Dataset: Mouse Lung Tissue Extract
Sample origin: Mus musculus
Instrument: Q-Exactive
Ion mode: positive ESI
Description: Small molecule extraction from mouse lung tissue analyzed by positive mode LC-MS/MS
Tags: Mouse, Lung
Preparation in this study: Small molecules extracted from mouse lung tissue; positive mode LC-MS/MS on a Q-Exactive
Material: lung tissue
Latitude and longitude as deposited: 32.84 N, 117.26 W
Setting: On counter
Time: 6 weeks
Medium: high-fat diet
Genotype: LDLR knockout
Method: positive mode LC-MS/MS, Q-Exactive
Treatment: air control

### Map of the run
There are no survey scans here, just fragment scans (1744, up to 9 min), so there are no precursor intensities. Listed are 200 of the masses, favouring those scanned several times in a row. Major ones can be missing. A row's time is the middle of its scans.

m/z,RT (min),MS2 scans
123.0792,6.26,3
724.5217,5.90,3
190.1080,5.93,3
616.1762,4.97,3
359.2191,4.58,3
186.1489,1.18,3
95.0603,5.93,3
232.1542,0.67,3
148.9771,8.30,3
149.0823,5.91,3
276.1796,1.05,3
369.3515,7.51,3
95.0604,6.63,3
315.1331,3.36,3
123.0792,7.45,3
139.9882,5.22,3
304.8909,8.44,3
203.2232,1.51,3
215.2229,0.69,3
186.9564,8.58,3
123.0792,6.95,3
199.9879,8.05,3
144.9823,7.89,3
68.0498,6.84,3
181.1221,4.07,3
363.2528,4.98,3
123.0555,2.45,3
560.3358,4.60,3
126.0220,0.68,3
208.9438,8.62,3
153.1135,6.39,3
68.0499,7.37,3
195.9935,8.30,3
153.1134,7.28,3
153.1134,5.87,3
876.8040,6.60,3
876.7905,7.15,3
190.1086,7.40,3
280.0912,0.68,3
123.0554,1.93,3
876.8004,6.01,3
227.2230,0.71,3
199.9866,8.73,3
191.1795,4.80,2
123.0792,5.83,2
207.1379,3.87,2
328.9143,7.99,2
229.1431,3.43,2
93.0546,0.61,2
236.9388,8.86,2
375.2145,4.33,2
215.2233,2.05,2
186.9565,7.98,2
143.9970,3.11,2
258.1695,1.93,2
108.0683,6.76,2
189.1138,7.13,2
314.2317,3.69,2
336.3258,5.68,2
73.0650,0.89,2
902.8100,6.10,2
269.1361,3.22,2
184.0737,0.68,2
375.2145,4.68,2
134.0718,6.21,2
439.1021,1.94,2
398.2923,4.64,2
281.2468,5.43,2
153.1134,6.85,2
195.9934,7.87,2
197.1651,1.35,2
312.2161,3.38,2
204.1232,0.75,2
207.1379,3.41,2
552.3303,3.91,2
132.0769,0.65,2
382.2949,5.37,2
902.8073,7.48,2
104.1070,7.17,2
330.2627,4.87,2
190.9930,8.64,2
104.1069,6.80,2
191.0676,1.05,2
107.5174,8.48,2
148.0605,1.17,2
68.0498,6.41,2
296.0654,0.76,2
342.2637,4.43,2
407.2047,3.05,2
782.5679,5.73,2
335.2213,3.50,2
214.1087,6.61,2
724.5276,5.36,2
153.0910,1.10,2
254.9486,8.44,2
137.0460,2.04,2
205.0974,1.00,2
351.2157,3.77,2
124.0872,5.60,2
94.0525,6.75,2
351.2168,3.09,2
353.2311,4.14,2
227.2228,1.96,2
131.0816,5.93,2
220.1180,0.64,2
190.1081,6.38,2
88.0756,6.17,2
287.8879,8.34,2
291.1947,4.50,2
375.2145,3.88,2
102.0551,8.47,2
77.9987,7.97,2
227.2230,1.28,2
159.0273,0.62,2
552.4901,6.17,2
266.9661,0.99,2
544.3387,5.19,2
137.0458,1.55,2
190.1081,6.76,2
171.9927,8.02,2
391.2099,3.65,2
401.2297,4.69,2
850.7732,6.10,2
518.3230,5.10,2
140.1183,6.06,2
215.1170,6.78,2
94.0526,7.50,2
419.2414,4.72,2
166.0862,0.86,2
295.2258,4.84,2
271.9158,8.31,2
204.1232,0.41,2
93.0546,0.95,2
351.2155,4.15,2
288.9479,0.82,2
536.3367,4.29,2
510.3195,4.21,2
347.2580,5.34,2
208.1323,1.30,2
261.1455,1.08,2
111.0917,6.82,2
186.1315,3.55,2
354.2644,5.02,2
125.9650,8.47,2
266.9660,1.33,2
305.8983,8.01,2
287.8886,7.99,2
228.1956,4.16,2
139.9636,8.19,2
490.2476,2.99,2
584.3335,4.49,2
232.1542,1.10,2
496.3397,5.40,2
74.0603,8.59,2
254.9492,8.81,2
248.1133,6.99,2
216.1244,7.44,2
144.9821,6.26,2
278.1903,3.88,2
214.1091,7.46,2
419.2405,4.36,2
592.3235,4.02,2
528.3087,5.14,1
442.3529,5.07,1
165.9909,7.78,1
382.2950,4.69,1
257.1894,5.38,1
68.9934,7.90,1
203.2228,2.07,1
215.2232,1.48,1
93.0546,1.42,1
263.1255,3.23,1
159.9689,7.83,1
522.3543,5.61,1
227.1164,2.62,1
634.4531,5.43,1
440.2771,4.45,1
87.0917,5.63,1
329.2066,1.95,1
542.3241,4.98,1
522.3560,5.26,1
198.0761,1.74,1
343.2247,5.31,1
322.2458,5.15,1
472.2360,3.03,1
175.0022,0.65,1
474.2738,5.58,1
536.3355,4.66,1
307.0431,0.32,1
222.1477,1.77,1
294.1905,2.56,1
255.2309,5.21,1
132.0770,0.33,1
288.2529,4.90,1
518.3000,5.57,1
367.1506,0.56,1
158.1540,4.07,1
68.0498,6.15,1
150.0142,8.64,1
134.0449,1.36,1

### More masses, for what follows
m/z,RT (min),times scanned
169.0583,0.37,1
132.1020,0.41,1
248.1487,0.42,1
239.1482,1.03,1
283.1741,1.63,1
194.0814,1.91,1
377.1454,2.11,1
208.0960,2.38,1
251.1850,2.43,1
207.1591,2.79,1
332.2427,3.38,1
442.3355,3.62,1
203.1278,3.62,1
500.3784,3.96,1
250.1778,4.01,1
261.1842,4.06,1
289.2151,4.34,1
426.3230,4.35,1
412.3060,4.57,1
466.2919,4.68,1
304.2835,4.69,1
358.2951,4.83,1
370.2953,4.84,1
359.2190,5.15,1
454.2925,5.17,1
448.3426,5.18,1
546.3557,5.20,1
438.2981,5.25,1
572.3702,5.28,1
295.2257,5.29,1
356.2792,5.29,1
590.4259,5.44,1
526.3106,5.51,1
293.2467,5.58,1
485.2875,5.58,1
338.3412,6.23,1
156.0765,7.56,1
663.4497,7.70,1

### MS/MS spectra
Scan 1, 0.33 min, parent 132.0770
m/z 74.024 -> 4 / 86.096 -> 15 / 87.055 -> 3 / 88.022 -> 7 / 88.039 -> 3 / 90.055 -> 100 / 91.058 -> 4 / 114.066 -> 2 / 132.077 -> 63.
Likely Creatine, CN(CC(=O)O)C(=N)N (C4H9N3O2, [M+H]+). Confidence 0.89.
Assigned peaks: 132.077 C4H10N3O2+ precursor | 90.055 C3H8NO2+ (loss of CH2N2)
Chance of each structure for C4H9N3O2 [M+H]+: 89% Creatine, CN(CC(=O)O)C(=N)N | 11% none of these

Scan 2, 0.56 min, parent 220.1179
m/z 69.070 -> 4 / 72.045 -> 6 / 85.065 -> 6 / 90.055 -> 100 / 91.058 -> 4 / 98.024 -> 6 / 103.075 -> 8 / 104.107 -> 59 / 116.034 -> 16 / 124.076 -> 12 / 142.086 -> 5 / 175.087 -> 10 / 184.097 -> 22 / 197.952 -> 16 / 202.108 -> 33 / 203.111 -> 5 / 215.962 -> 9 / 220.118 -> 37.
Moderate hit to pantothenic acid, CC(C)(CO)C(O)C(=O)NCCC(=O)O; C9H17NO5 as [M+H]+. The formula is firmer than the structure.
Assigned peaks: 220.118 C9H18NO5+ precursor | 202.108 C9H16NO4+ (loss of H2O) | 184.097 C9H14NO3+ (loss of 2 H2O) | 142.086 C7H12NO2+ (loss of C2H6O3) | 124.076 C7H10NO+ | 116.034 C4H6NO3+ | 103.075 C5H11O2+ | 98.024 C4H4NO2+ | 90.055 C3H8NO2+ | 85.065 C5H9O+ | 72.045 C3H6NO+ | 69.070 C5H9+

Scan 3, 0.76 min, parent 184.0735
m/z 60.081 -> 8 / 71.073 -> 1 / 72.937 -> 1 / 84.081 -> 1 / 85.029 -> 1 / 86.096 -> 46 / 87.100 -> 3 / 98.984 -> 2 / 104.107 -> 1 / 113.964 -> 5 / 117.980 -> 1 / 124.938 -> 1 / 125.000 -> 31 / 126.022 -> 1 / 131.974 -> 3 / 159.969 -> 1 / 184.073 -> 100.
[M]+, C5H15NO4P, C[N+](C)(C)CCOP(=O)(O)O, Phosphocholine [level 2].
Assigned peaks: 184.073 C5H15NO4P+ precursor | 125.000 C2H6O4P+ (loss of C3H9N) | 104.107 C5H14NO+ choline | 98.984 H4O4P+ (loss of C5H11N) | 86.096 C5H12N+ (loss of H3PO4) | 60.081 C3H10N+ protonated trimethylamine

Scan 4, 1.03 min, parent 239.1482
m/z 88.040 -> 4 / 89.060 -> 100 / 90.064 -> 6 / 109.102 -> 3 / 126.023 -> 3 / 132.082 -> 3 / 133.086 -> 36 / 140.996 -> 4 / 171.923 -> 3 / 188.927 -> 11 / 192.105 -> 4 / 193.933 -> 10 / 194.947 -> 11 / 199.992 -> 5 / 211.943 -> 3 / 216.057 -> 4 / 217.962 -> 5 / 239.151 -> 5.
Tentatively pentaethylene glycol, OCCOCCOCCOCCOCCO (C10H22O6, [M+H]+). Confidence 0.70.
Assigned peaks: 239.151 C10H23O6+ precursor | 133.086 C6H13O3+ | 89.060 C4H9O2+
Chance of each structure for C10H22O6 [M+H]+: 70% pentaethylene glycol, OCCOCCOCCOCCOCCO | 30% none of these

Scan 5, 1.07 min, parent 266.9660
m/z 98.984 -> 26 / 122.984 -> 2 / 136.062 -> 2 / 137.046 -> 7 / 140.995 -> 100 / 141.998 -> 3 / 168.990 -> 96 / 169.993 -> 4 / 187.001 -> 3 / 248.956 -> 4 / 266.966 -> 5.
Likely 2,3-Bisphosphoglyceric acid, O=C(O)C(COP(=O)(O)O)OP(=O)(O)O (C3H8O10P2, [M+H]+). Confidence 0.76. Class: Organic phosphonic acids and derivatives.
Assigned peaks: 266.966 C3H9O10P2+ precursor | 248.956 C3H7O9P2+ (loss of H2O) | 168.990 C3H6O6P+ (loss of H3PO4) | 140.995 C2H6O5P+ | 98.984 H4O4P+
Chance of each structure for C3H8O10P2 [M+H]+: 76% 2,3-Bisphosphoglyceric acid, O=C(O)C(COP(=O)(O)O)OP(=O)(O)O | 9% 1,3-Bisphosphoglyceric acid, O=C(OP(=O)(O)O)C(O)COP(=O)(O)O | 3% (1,2-dihydroxy-3-oxo-3-phosphonooxypropyl)phosphonic acid, O=C(OP(=O)(O)O)C(O)C(O)P(=O)(O)O | 12% none of these

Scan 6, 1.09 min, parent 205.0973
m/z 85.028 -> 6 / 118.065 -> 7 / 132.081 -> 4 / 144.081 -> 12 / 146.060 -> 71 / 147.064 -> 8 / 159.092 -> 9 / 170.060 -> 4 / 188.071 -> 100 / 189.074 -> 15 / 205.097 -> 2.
Level 2: Tryptophan | C11H12N2O2 | [M+H]+ | NC(Cc1c[nH]c2ccccc12)C(=O)O Could also be O=C(O)CNCc1c[nH]c2ccccc12. (Organoheterocyclic compounds > Indoles and derivatives).
Assigned peaks: 205.097 C11H13N2O2+ precursor | 188.071 C11H10NO2+ (loss of NH3) | 170.060 C11H8NO+ (loss of H2O + NH3) | 159.092 C10H11N2+ (loss of CH2O2) | 146.060 C9H8NO+ (loss of C2H5NO) | 144.081 C10H10N+ (loss of CH3NO2) | 132.081 C9H10N+ (loss of C2H3NO2) | 118.065 C8H8N+ (loss of C3H5NO2)

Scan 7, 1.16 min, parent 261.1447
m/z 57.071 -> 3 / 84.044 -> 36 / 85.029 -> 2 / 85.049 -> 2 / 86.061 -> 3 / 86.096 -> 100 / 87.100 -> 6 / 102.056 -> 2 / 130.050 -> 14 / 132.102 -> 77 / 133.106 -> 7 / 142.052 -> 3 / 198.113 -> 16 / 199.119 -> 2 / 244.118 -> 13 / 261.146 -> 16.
gamma-Glutamylleucine, C11H20N2O5, [M+H]+, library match (level 2). SMILES NC(CCC(=O)NC(CC(C)C)C(=O)O)C(=O)O No standard was run, so an isomer is possible.
Assigned peaks: 261.146 C11H21N2O5+ precursor | 244.118 C11H18NO5+ (loss of NH3) | 198.113 C10H16NO3+ (loss of CH5NO2) | 132.102 C6H14NO2+ | 130.050 C5H8NO3+ | 102.056 C4H8NO2+ | 86.096 C5H12N+ | 86.061 C4H8NO+ | 84.044 C4H6NO+

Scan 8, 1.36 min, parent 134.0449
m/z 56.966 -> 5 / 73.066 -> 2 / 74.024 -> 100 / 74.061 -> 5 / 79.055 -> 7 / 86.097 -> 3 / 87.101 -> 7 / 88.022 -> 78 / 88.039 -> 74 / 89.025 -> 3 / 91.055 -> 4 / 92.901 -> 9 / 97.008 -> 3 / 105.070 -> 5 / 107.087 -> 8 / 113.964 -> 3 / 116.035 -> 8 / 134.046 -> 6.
Likely Aspartic acid, NC(CC(=O)O)C(=O)O (C4H7NO4, [M+H]+). Confidence 0.82.
Assigned peaks: 134.046 C4H8NO4+ precursor | 116.035 C4H6NO3+ (loss of H2O) | 88.039 C3H6NO2+ (loss of CH2O2) | 74.024 C2H4NO2+ (loss of C2H4O2)
Chance of each structure for C4H7NO4 [M+H]+: 82% Aspartic acid, NC(CC(=O)O)C(=O)O | 5% 4,4-dihydroxyazetidine-2-carboxylic acid, O=C(O)C1CC(O)(O)N1 | 13% none of these

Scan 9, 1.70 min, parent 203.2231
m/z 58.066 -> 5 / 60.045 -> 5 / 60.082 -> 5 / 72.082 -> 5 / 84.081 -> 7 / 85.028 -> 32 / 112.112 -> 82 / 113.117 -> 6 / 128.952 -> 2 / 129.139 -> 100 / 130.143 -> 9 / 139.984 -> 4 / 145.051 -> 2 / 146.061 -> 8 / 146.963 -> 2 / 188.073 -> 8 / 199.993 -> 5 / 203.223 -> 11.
[M+H]+ of C10H26N4; probably Spermine, NCCCNCCCCNCCCN or a near isomer. Some main peaks are unassigned, so the spectrum may be mixed.

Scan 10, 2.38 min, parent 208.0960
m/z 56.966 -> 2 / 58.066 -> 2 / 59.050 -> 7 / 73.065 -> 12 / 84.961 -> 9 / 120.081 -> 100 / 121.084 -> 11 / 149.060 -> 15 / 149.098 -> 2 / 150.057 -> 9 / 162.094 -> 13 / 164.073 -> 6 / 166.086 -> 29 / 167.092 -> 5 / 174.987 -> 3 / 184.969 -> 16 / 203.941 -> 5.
Likely N-acetylphenylalanine, CC(=O)NC(Cc1ccccc1)C(=O)O (C11H13NO3, [M+H]+). Confidence 0.86. Class: Carboxylic acids and derivatives.
Assigned peaks: 166.086 C9H12NO2+ (loss of C2H2O) | 149.060 C9H9O2+ (loss of C2H5NO) | 120.081 C8H10N+ phenylalanine immonium | 73.065 C4H9O+ | 59.050 C3H7O+
Chance of each structure for C11H13NO3 [M+H]+: 86% N-acetylphenylalanine, CC(=O)NC(Cc1ccccc1)C(=O)O | 14% none of these

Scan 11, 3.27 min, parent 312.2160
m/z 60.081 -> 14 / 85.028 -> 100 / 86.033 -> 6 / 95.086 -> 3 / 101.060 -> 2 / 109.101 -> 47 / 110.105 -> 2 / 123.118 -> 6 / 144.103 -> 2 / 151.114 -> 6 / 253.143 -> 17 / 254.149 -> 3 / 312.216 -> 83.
acylcarnitine; CAR 10:2; C17H29NO4; [M+H]+.
Assigned peaks: 312.216 C17H30NO4+ precursor | 253.143 C14H21O4+ (loss of C3H9N) | 123.118 C9H15+ | 109.101 C8H13+ | 85.028 C4H5O2+ | 60.081 C3H10N+

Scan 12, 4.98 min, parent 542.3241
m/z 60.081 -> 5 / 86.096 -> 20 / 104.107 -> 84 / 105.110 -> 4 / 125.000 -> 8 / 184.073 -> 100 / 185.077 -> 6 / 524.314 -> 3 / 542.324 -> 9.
Level 3: LPC 20:5 | C28H48NO7P | [M+H]+. Double-bond position and branching are not determined.
Assigned peaks: 542.324 C28H49NO7P+ precursor | 184.073 C5H15NO4P+ | 125.000 C2H6O4P+ | 104.107 C5H14NO+ | 86.096 C5H12N+ | 60.081 C3H10N+

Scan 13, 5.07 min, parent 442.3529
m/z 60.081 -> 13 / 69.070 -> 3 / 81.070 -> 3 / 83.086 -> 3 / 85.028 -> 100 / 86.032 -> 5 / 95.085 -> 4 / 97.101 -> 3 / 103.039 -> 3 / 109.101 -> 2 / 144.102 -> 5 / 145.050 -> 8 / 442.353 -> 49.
[M+H]+ of CAR 18:1;O, C25H47NO5 (rule-based lipid annotation).
Assigned peaks: 442.353 C25H48NO5+ precursor | 145.050 C6H9O4+ | 144.102 C7H14NO2+ | 85.028 C4H5O2+ | 60.081 C3H10N+

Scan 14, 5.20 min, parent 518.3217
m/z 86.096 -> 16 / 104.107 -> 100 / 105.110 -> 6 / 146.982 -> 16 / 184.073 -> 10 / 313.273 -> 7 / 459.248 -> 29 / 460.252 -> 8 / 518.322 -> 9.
C24H50NO7P, seen as [M+Na]+: LPC 16:0. Compound class: lysophosphatidylcholine.
Assigned peaks: 518.322 C24H50NNaO7P+ precursor | 459.248 C21H41NaO7P+ (loss of C3H9N) | 313.273 C19H37O3+ | 146.982 C2H5NaO4P+ | 104.107 C5H14NO+ | 86.096 C5H12N+

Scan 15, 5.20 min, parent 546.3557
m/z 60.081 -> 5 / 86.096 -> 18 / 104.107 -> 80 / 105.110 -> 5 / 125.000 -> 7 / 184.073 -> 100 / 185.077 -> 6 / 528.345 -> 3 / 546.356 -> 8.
LPC 20:3, C28H52NO7P, [M+H]+; lysophosphatidylcholine by its class-specific fragments.
Assigned peaks: 546.356 C28H53NO7P+ precursor | 184.073 C5H15NO4P+ | 125.000 C2H6O4P+ | 104.107 C5H14NO+ | 86.096 C5H12N+ | 60.081 C3H10N+

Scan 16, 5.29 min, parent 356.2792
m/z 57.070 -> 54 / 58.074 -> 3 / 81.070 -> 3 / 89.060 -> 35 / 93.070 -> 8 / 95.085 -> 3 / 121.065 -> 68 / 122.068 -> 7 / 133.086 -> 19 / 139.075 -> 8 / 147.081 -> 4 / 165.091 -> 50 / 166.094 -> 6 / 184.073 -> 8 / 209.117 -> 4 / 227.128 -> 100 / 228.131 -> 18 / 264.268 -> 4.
Likely CC(C)(C)CC(C)(C)c1ccc(OCCOCCOCCO)cc1 (C20H34O4, [M+NH4]+). Confidence 0.72. Class: Benzene and substituted derivatives.
Assigned peaks: 264.268 C18H34N+ (loss of C2H4O4) | 227.128 C12H19O4+ | 165.091 C10H13O2+ | 147.081 C10H11O+ | 139.075 C8H11O2+ | 121.065 C8H9O+ | 93.070 C7H9+ | 57.070 C4H9+
Chance of each structure for C20H34O4 [M+NH4]+: 72% CC(C)(C)CC(C)(C)c1ccc(OCCOCCOCCO)cc1 | 28% none of these

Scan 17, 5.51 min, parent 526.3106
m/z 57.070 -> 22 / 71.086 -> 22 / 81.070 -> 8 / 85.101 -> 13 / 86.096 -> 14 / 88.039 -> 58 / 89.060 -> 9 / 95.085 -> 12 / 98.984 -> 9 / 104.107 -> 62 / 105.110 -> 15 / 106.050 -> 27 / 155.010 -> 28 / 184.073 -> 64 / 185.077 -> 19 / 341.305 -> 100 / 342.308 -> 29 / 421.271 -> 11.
A weak lead: LPS 18:0, C24H48NO9P, [M+H]+. A better scan would help confirm this. Confidence 0.61.
Assigned peaks: 421.271 C21H42O6P+ | 341.305 C21H41O3+ | 184.073 C5H15NO4P+ | 155.010 C3H8O5P+ | 106.050 C3H8NO3+ | 104.107 C5H14NO+ | 98.984 H4O4P+ | 95.085 C7H11+ | 89.060 C4H9O2+ | 88.039 C3H6NO2+ | 86.096 C5H12N+ | 85.101 C6H13+ | 81.070 C6H9+ | 71.086 C5H11+ | 57.070 C4H9+

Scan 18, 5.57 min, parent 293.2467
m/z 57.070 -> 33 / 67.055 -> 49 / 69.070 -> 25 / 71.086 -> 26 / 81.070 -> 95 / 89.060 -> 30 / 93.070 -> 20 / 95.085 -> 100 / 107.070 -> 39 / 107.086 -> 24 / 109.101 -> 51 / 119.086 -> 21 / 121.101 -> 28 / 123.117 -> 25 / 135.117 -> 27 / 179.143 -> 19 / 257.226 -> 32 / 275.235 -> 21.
A weak lead: FA 18:3 methyl ester, C19H32O2, [M+H]+. Confidence 0.56.
Assigned peaks: 275.235 C19H31O+ (loss of H2O) | 257.226 C19H29+ (loss of 2 H2O) | 179.143 C12H19O+ | 135.117 C10H15+ | 123.117 C9H15+ | 121.101 C9H13+ | 119.086 C9H11+ | 109.101 C8H13+ | 107.086 C8H11+ | 95.085 C7H11+ | 93.070 C7H9+ | 81.070 C6H9+ | 71.086 C5H11+ | 69.070 C5H9+ | 67.055 C5H7+ | 57.070 C4H9+

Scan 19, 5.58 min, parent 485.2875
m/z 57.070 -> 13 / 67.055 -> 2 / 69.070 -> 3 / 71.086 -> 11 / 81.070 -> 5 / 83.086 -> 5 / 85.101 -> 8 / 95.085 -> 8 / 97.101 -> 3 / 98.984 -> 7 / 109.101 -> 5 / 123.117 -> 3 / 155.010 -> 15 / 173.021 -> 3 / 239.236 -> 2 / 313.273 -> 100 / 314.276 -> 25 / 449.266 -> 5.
[M+H]+ of C22H45O9P. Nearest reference: LPG 16:0; the fit is partial. The spectrum gives chain length, not branching or attachment site. Compound class: lysophosphatidylglycerol.
Assigned peaks: 449.266 C22H42O7P+ (loss of 2 H2O) | 313.273 C19H37O3+ | 239.236 C16H31O+ | 173.021 C3H10O6P+ | 155.010 C3H8O5P+ | 109.101 C8H13+

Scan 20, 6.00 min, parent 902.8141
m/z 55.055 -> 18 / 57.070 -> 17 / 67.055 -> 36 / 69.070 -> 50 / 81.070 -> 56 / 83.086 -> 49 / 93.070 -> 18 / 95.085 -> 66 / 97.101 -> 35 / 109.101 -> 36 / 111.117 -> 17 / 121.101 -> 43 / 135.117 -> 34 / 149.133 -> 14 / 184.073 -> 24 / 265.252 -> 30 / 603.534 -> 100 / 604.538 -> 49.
Lipid: TG 54:3 (C57H104O6, [M+NH4]+).
Assigned peaks: 603.534 C39H71O4+ | 265.252 C18H33O+ | 149.133 C11H17+ | 135.117 C10H15+ | 121.101 C9H13+ | 111.117 C8H15+ | 109.101 C8H13+ | 97.101 C7H13+ | 95.085 C7H11+ | 93.070 C7H9+ | 83.086 C6H11+ | 81.070 C6H9+ | 69.070 C5H9+ | 67.055 C5H7+ | 57.070 C4H9+ | 55.055 C4H7+

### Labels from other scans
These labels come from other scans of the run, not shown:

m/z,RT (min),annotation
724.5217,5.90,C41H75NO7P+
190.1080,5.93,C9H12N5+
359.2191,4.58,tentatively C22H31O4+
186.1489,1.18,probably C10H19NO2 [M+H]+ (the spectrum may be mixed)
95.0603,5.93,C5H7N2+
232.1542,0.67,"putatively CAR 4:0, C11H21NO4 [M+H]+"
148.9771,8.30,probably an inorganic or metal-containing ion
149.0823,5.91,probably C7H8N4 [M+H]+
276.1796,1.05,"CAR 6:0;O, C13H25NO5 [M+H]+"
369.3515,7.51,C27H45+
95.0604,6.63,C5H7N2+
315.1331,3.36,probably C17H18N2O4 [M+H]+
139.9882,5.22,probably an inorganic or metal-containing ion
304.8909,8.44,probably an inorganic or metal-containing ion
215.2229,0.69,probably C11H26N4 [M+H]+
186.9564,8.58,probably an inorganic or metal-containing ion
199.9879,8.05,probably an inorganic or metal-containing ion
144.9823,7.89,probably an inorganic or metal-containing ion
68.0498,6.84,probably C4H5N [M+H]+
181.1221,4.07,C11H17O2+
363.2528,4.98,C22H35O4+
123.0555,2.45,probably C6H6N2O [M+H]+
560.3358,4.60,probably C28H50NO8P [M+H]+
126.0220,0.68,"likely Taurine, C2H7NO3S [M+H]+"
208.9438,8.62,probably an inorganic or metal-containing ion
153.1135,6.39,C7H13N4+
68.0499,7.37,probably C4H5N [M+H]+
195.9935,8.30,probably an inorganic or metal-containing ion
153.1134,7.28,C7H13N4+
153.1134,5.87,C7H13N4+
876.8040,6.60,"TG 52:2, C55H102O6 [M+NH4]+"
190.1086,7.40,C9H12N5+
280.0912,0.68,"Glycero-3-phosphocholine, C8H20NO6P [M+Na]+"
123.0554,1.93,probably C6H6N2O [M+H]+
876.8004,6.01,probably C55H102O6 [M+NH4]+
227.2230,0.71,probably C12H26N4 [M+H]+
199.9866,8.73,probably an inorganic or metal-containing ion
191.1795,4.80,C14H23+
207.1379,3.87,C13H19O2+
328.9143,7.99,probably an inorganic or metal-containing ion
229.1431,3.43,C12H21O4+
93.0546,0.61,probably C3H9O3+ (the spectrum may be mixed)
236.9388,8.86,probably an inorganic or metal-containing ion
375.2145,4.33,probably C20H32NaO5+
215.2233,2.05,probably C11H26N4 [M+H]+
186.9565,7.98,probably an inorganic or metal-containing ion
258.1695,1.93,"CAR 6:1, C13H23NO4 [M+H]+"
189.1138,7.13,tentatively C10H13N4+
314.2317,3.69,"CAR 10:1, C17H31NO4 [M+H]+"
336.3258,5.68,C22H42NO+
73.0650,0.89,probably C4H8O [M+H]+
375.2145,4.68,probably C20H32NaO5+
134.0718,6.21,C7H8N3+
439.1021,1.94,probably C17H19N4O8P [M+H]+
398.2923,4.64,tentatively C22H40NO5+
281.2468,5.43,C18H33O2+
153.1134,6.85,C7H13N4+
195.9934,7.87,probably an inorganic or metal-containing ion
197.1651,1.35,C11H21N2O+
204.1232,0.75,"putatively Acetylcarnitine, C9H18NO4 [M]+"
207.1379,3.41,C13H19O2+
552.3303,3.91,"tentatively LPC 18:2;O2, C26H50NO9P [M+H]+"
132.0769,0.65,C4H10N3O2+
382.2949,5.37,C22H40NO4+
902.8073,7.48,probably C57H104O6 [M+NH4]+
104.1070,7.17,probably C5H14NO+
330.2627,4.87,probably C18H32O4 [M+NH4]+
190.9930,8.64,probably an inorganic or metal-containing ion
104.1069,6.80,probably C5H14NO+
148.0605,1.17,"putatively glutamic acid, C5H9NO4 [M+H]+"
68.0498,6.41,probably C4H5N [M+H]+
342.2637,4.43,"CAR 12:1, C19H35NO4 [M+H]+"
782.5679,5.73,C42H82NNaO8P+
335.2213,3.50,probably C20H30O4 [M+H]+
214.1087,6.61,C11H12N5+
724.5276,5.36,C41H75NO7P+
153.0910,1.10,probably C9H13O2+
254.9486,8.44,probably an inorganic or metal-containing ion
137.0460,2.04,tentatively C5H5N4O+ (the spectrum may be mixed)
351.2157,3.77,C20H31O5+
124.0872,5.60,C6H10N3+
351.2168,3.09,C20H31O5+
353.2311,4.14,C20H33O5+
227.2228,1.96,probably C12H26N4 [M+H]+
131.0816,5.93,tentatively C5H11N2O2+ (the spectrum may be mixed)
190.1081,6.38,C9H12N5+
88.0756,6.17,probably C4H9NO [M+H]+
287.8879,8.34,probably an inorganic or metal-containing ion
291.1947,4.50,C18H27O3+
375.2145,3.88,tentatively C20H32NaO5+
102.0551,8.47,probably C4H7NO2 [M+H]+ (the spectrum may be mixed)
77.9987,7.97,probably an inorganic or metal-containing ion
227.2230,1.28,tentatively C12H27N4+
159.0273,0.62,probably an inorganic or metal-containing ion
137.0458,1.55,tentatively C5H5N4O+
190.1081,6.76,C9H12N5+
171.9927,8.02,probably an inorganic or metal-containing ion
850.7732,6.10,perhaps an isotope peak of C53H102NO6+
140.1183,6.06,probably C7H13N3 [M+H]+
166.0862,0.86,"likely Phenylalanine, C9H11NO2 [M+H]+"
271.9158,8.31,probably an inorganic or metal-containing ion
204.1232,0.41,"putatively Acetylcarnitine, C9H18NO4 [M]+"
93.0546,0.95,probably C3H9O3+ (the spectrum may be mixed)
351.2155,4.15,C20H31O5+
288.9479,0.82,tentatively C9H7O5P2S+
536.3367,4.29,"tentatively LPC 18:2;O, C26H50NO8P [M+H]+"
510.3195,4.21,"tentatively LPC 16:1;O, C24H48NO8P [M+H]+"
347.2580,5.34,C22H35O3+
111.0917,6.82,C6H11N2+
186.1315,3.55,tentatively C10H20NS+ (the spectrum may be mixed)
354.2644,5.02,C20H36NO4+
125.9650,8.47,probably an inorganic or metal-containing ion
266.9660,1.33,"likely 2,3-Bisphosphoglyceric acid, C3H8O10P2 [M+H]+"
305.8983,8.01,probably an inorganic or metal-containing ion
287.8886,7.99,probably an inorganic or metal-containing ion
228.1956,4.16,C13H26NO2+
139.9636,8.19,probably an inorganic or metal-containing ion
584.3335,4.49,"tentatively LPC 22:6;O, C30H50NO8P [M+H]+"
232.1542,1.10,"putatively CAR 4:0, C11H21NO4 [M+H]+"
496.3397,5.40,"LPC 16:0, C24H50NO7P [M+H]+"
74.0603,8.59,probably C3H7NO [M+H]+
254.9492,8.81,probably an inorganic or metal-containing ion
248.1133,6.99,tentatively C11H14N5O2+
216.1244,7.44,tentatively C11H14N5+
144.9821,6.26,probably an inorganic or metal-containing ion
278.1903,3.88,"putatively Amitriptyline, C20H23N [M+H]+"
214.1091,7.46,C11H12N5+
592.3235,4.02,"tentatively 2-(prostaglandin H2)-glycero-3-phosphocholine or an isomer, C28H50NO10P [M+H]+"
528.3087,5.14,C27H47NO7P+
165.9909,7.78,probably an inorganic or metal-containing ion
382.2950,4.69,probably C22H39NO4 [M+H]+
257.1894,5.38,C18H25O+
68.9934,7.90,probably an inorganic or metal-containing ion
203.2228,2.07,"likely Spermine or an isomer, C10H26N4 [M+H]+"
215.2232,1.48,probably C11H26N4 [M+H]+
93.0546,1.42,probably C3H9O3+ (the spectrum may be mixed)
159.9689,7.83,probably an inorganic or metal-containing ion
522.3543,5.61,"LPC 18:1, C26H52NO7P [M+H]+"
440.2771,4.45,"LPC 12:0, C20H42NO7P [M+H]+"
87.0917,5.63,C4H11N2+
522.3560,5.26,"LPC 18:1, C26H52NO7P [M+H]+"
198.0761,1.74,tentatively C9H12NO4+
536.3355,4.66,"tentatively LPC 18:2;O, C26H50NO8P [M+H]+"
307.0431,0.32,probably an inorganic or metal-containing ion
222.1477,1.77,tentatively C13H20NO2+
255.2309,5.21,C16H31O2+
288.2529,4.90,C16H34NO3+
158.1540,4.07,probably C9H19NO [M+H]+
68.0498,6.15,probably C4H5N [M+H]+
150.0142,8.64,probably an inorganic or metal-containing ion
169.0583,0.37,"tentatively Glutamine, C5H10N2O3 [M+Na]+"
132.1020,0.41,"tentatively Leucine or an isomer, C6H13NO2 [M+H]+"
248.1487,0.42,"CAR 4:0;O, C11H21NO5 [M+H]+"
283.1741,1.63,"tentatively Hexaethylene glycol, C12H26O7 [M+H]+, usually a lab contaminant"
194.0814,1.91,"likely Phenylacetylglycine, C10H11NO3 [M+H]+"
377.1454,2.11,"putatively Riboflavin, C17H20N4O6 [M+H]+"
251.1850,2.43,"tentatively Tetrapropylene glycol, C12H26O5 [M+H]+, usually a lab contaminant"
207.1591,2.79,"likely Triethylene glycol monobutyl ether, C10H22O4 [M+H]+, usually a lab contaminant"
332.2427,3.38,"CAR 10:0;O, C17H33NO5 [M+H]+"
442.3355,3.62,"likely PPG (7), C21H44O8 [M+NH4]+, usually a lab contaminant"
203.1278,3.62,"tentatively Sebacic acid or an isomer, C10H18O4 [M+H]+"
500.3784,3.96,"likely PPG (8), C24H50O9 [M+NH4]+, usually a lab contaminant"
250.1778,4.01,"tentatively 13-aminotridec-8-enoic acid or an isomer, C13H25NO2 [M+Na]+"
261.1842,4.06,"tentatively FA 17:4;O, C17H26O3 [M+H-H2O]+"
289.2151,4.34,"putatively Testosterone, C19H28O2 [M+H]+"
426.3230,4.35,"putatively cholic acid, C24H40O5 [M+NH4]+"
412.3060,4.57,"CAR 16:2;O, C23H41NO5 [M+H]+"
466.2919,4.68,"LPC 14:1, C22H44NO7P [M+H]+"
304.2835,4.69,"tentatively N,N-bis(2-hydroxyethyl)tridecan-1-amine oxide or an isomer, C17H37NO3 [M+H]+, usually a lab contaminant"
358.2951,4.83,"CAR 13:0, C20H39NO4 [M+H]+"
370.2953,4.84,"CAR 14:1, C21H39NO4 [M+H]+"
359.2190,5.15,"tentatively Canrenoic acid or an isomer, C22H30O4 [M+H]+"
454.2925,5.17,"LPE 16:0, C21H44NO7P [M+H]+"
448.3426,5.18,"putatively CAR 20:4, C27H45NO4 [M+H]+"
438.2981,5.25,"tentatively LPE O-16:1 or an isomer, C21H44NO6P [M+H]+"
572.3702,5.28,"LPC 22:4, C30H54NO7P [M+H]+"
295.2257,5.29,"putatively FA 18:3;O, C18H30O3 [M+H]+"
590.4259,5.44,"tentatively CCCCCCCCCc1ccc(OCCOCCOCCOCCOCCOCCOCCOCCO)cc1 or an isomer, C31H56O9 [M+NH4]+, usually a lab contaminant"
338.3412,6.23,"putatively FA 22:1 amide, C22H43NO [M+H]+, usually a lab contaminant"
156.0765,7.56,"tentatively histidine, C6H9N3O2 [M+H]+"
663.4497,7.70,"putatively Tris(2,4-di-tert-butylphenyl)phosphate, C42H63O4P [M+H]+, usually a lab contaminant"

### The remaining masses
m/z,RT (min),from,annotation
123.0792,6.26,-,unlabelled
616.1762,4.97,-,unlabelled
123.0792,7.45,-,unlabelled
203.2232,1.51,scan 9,"likely Spermine or an isomer, C10H26N4 [M+H]+ (the spectrum may be mixed)"
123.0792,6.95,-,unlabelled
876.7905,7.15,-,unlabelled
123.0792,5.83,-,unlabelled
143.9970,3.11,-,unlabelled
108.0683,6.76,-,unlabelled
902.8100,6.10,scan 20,"TG 54:3, C57H104O6 [M+NH4]+"
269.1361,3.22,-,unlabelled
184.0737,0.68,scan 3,"putatively Phosphocholine, C5H15NO4P [M]+"
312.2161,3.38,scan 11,"CAR 10:2, C17H29NO4 [M+H]+"
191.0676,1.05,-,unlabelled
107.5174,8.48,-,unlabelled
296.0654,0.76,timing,probably [M+K]+ of the molecule that gives 280.0912 (Glycero-3-phosphocholine)
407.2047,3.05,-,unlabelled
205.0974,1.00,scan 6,"putatively Tryptophan or an isomer, C11H12N2O2 [M+H]+"
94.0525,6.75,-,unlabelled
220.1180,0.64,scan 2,"tentatively pantothenic acid or an isomer, C9H17NO5 [M+H]+"
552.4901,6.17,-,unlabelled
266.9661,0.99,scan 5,"likely 2,3-Bisphosphoglyceric acid, C3H8O10P2 [M+H]+"
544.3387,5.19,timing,probably [M+Na]+ of the molecule that gives 522.3560 (LPC 18:1)
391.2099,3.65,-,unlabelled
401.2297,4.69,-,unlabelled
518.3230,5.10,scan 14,"putatively LPC 16:0, C24H50NO7P [M+Na]+"
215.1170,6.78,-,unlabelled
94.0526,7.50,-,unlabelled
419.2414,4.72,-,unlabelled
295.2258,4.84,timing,probably [M+H-H2O]+ of the molecule that gives 330.2627 (C18H32O4)
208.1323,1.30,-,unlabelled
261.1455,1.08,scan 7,"putatively gamma-Glutamylleucine or an isomer, C11H20N2O5 [M+H]+"
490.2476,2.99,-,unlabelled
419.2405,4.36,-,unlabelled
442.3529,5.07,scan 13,"CAR 18:1;O, C25H47NO5 [M+H]+"
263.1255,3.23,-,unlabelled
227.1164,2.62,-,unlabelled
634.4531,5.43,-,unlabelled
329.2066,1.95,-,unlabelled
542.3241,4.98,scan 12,"LPC 20:5, C28H48NO7P [M+H]+"
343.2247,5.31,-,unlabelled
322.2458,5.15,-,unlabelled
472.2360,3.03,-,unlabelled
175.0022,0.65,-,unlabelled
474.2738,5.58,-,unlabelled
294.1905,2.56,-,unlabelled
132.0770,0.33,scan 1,"likely Creatine, C4H9N3O2 [M+H]+"
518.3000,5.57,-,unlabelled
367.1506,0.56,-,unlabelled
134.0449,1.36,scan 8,"likely Aspartic acid, C4H7NO4 [M+H]+"
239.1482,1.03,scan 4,"tentatively pentaethylene glycol, C10H22O6 [M+H]+, usually a lab contaminant"
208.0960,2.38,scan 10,"likely N-acetylphenylalanine, C11H13NO3 [M+H]+"
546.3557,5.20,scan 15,"LPC 20:3, C28H52NO7P [M+H]+"
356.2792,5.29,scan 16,"likely CC(C)(C)CC(C)(C)c1ccc(OCCOCCOCCO)cc1, C20H34O4 [M+NH4]+, usually a lab contaminant"
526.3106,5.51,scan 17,"tentatively LPS 18:0, C24H48NO9P [M+H]+"
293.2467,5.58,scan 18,"tentatively FA 18:3 methyl ester, C19H32O2 [M+H]+"
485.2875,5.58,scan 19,"tentatively LPG 16:0 or an isomer, C22H45O9P [M+H]+"

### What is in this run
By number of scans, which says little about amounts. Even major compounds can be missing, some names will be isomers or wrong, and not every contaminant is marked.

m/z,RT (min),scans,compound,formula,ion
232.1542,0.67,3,putatively CAR 4:0,C11H21NO4,[M+H]+
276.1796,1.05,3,CAR 6:0;O,C13H25NO5,[M+H]+
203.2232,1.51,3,likely Spermine or an isomer (the spectrum may be mixed),C10H26N4,[M+H]+
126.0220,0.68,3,likely Taurine,C2H7NO3S,[M+H]+
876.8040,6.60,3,TG 52:2,C55H102O6,[M+NH4]+
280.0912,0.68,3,Glycero-3-phosphocholine,C8H20NO6P,[M+Na]+
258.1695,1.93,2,CAR 6:1,C13H23NO4,[M+H]+
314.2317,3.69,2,CAR 10:1,C17H31NO4,[M+H]+
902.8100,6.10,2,TG 54:3,C57H104O6,[M+NH4]+
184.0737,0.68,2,putatively Phosphocholine,C5H15NO4P,[M]+
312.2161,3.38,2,CAR 10:2,C17H29NO4,[M+H]+
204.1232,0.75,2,putatively Acetylcarnitine,C9H18NO4,[M]+
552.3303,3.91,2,tentatively LPC 18:2;O2,C26H50NO9P,[M+H]+
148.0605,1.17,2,putatively glutamic acid,C5H9NO4,[M+H]+
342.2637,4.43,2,CAR 12:1,C19H35NO4,[M+H]+
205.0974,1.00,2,putatively Tryptophan or an isomer,C11H12N2O2,[M+H]+
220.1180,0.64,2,tentatively pantothenic acid or an isomer,C9H17NO5,[M+H]+
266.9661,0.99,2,"likely 2,3-Bisphosphoglyceric acid",C3H8O10P2,[M+H]+
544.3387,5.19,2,LPC 18:1,C26H52NO7P,probably [M+Na]+
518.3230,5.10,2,putatively LPC 16:0,C24H50NO7P,[M+Na]+
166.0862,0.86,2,likely Phenylalanine,C9H11NO2,[M+H]+
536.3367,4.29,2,tentatively LPC 18:2;O,C26H50NO8P,[M+H]+
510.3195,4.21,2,tentatively LPC 16:1;O,C24H48NO8P,[M+H]+
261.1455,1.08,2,putatively gamma-Glutamylleucine or an isomer,C11H20N2O5,[M+H]+
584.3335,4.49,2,tentatively LPC 22:6;O,C30H50NO8P,[M+H]+
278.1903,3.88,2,putatively Amitriptyline,C20H23N,[M+H]+
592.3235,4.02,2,tentatively 2-(prostaglandin H2)-glycero-3-phosphocholine or an isomer,C28H50NO10P,[M+H]+
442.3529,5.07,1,CAR 18:1;O,C25H47NO5,[M+H]+
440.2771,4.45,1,LPC 12:0,C20H42NO7P,[M+H]+
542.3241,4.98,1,LPC 20:5,C28H48NO7P,[M+H]+
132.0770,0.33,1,likely Creatine,C4H9N3O2,[M+H]+
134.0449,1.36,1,likely Aspartic acid,C4H7NO4,[M+H]+
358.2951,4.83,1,CAR 13:0,C20H39NO4,[M+H]+
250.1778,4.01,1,tentatively 13-aminotridec-8-enoic acid or an isomer,C13H25NO2,[M+Na]+
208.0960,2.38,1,likely N-acetylphenylalanine,C11H13NO3,[M+H]+
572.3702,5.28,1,LPC 22:4,C30H54NO7P,[M+H]+
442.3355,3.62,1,"likely PPG (7), usually a lab contaminant",C21H44O8,[M+NH4]+
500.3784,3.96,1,"likely PPG (8), usually a lab contaminant",C24H50O9,[M+NH4]+
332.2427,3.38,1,CAR 10:0;O,C17H33NO5,[M+H]+
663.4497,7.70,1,"putatively Tris(2,4-di-tert-butylphenyl)phosphate, usually a lab contaminant",C42H63O4P,[M+H]+
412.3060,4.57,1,CAR 16:2;O,C23H41NO5,[M+H]+
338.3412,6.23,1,"putatively FA 22:1 amide, usually a lab contaminant",C22H43NO,[M+H]+
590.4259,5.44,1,"tentatively CCCCCCCCCc1ccc(OCCOCCOCCOCCOCCOCCOCCOCCO)cc1 or an isomer, usually a lab contaminant",C31H56O9,[M+NH4]+
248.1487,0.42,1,CAR 4:0;O,C11H21NO5,[M+H]+
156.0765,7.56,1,tentatively histidine,C6H9N3O2,[M+H]+
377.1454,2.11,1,putatively Riboflavin,C17H20N4O6,[M+H]+
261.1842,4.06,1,tentatively FA 17:4;O,C17H26O3,[M+H-H2O]+
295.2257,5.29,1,putatively FA 18:3;O,C18H30O3,[M+H]+
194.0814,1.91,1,likely Phenylacetylglycine,C10H11NO3,[M+H]+
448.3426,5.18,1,putatively CAR 20:4,C27H45NO4,[M+H]+
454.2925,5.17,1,LPE 16:0,C21H44NO7P,[M+H]+
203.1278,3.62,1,tentatively Sebacic acid or an isomer,C10H18O4,[M+H]+
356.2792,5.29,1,"likely CC(C)(C)CC(C)(C)c1ccc(OCCOCCOCCO)cc1, usually a lab contaminant",C20H34O4,[M+NH4]+
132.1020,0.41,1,tentatively Leucine or an isomer,C6H13NO2,[M+H]+
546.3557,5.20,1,LPC 20:3,C28H52NO7P,[M+H]+
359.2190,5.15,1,tentatively Canrenoic acid or an isomer,C22H30O4,[M+H]+
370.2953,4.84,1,CAR 14:1,C21H39NO4,[M+H]+
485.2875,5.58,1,tentatively LPG 16:0 or an isomer,C22H45O9P,[M+H]+
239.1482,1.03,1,"tentatively pentaethylene glycol, usually a lab contaminant",C10H22O6,[M+H]+
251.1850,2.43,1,"tentatively Tetrapropylene glycol, usually a lab contaminant",C12H26O5,[M+H]+
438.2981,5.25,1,tentatively LPE O-16:1 or an isomer,C21H44NO6P,[M+H]+
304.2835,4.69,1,"tentatively N,N-bis(2-hydroxyethyl)tridecan-1-amine oxide or an isomer, usually a lab contaminant",C17H37NO3,[M+H]+
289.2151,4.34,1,putatively Testosterone,C19H28O2,[M+H]+
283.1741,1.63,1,"tentatively Hexaethylene glycol, usually a lab contaminant",C12H26O7,[M+H]+
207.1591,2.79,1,"likely Triethylene glycol monobutyl ether, usually a lab contaminant",C10H22O4,[M+H]+
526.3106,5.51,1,tentatively LPS 18:0,C24H48NO9P,[M+H]+
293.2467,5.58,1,tentatively FA 18:3 methyl ester,C19H32O2,[M+H]+
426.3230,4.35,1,putatively cholic acid,C24H40O5,[M+NH4]+
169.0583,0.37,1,tentatively Glutamine,C5H10N2O3,[M+Na]+
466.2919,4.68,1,LPC 14:1,C22H44NO7P,[M+H]+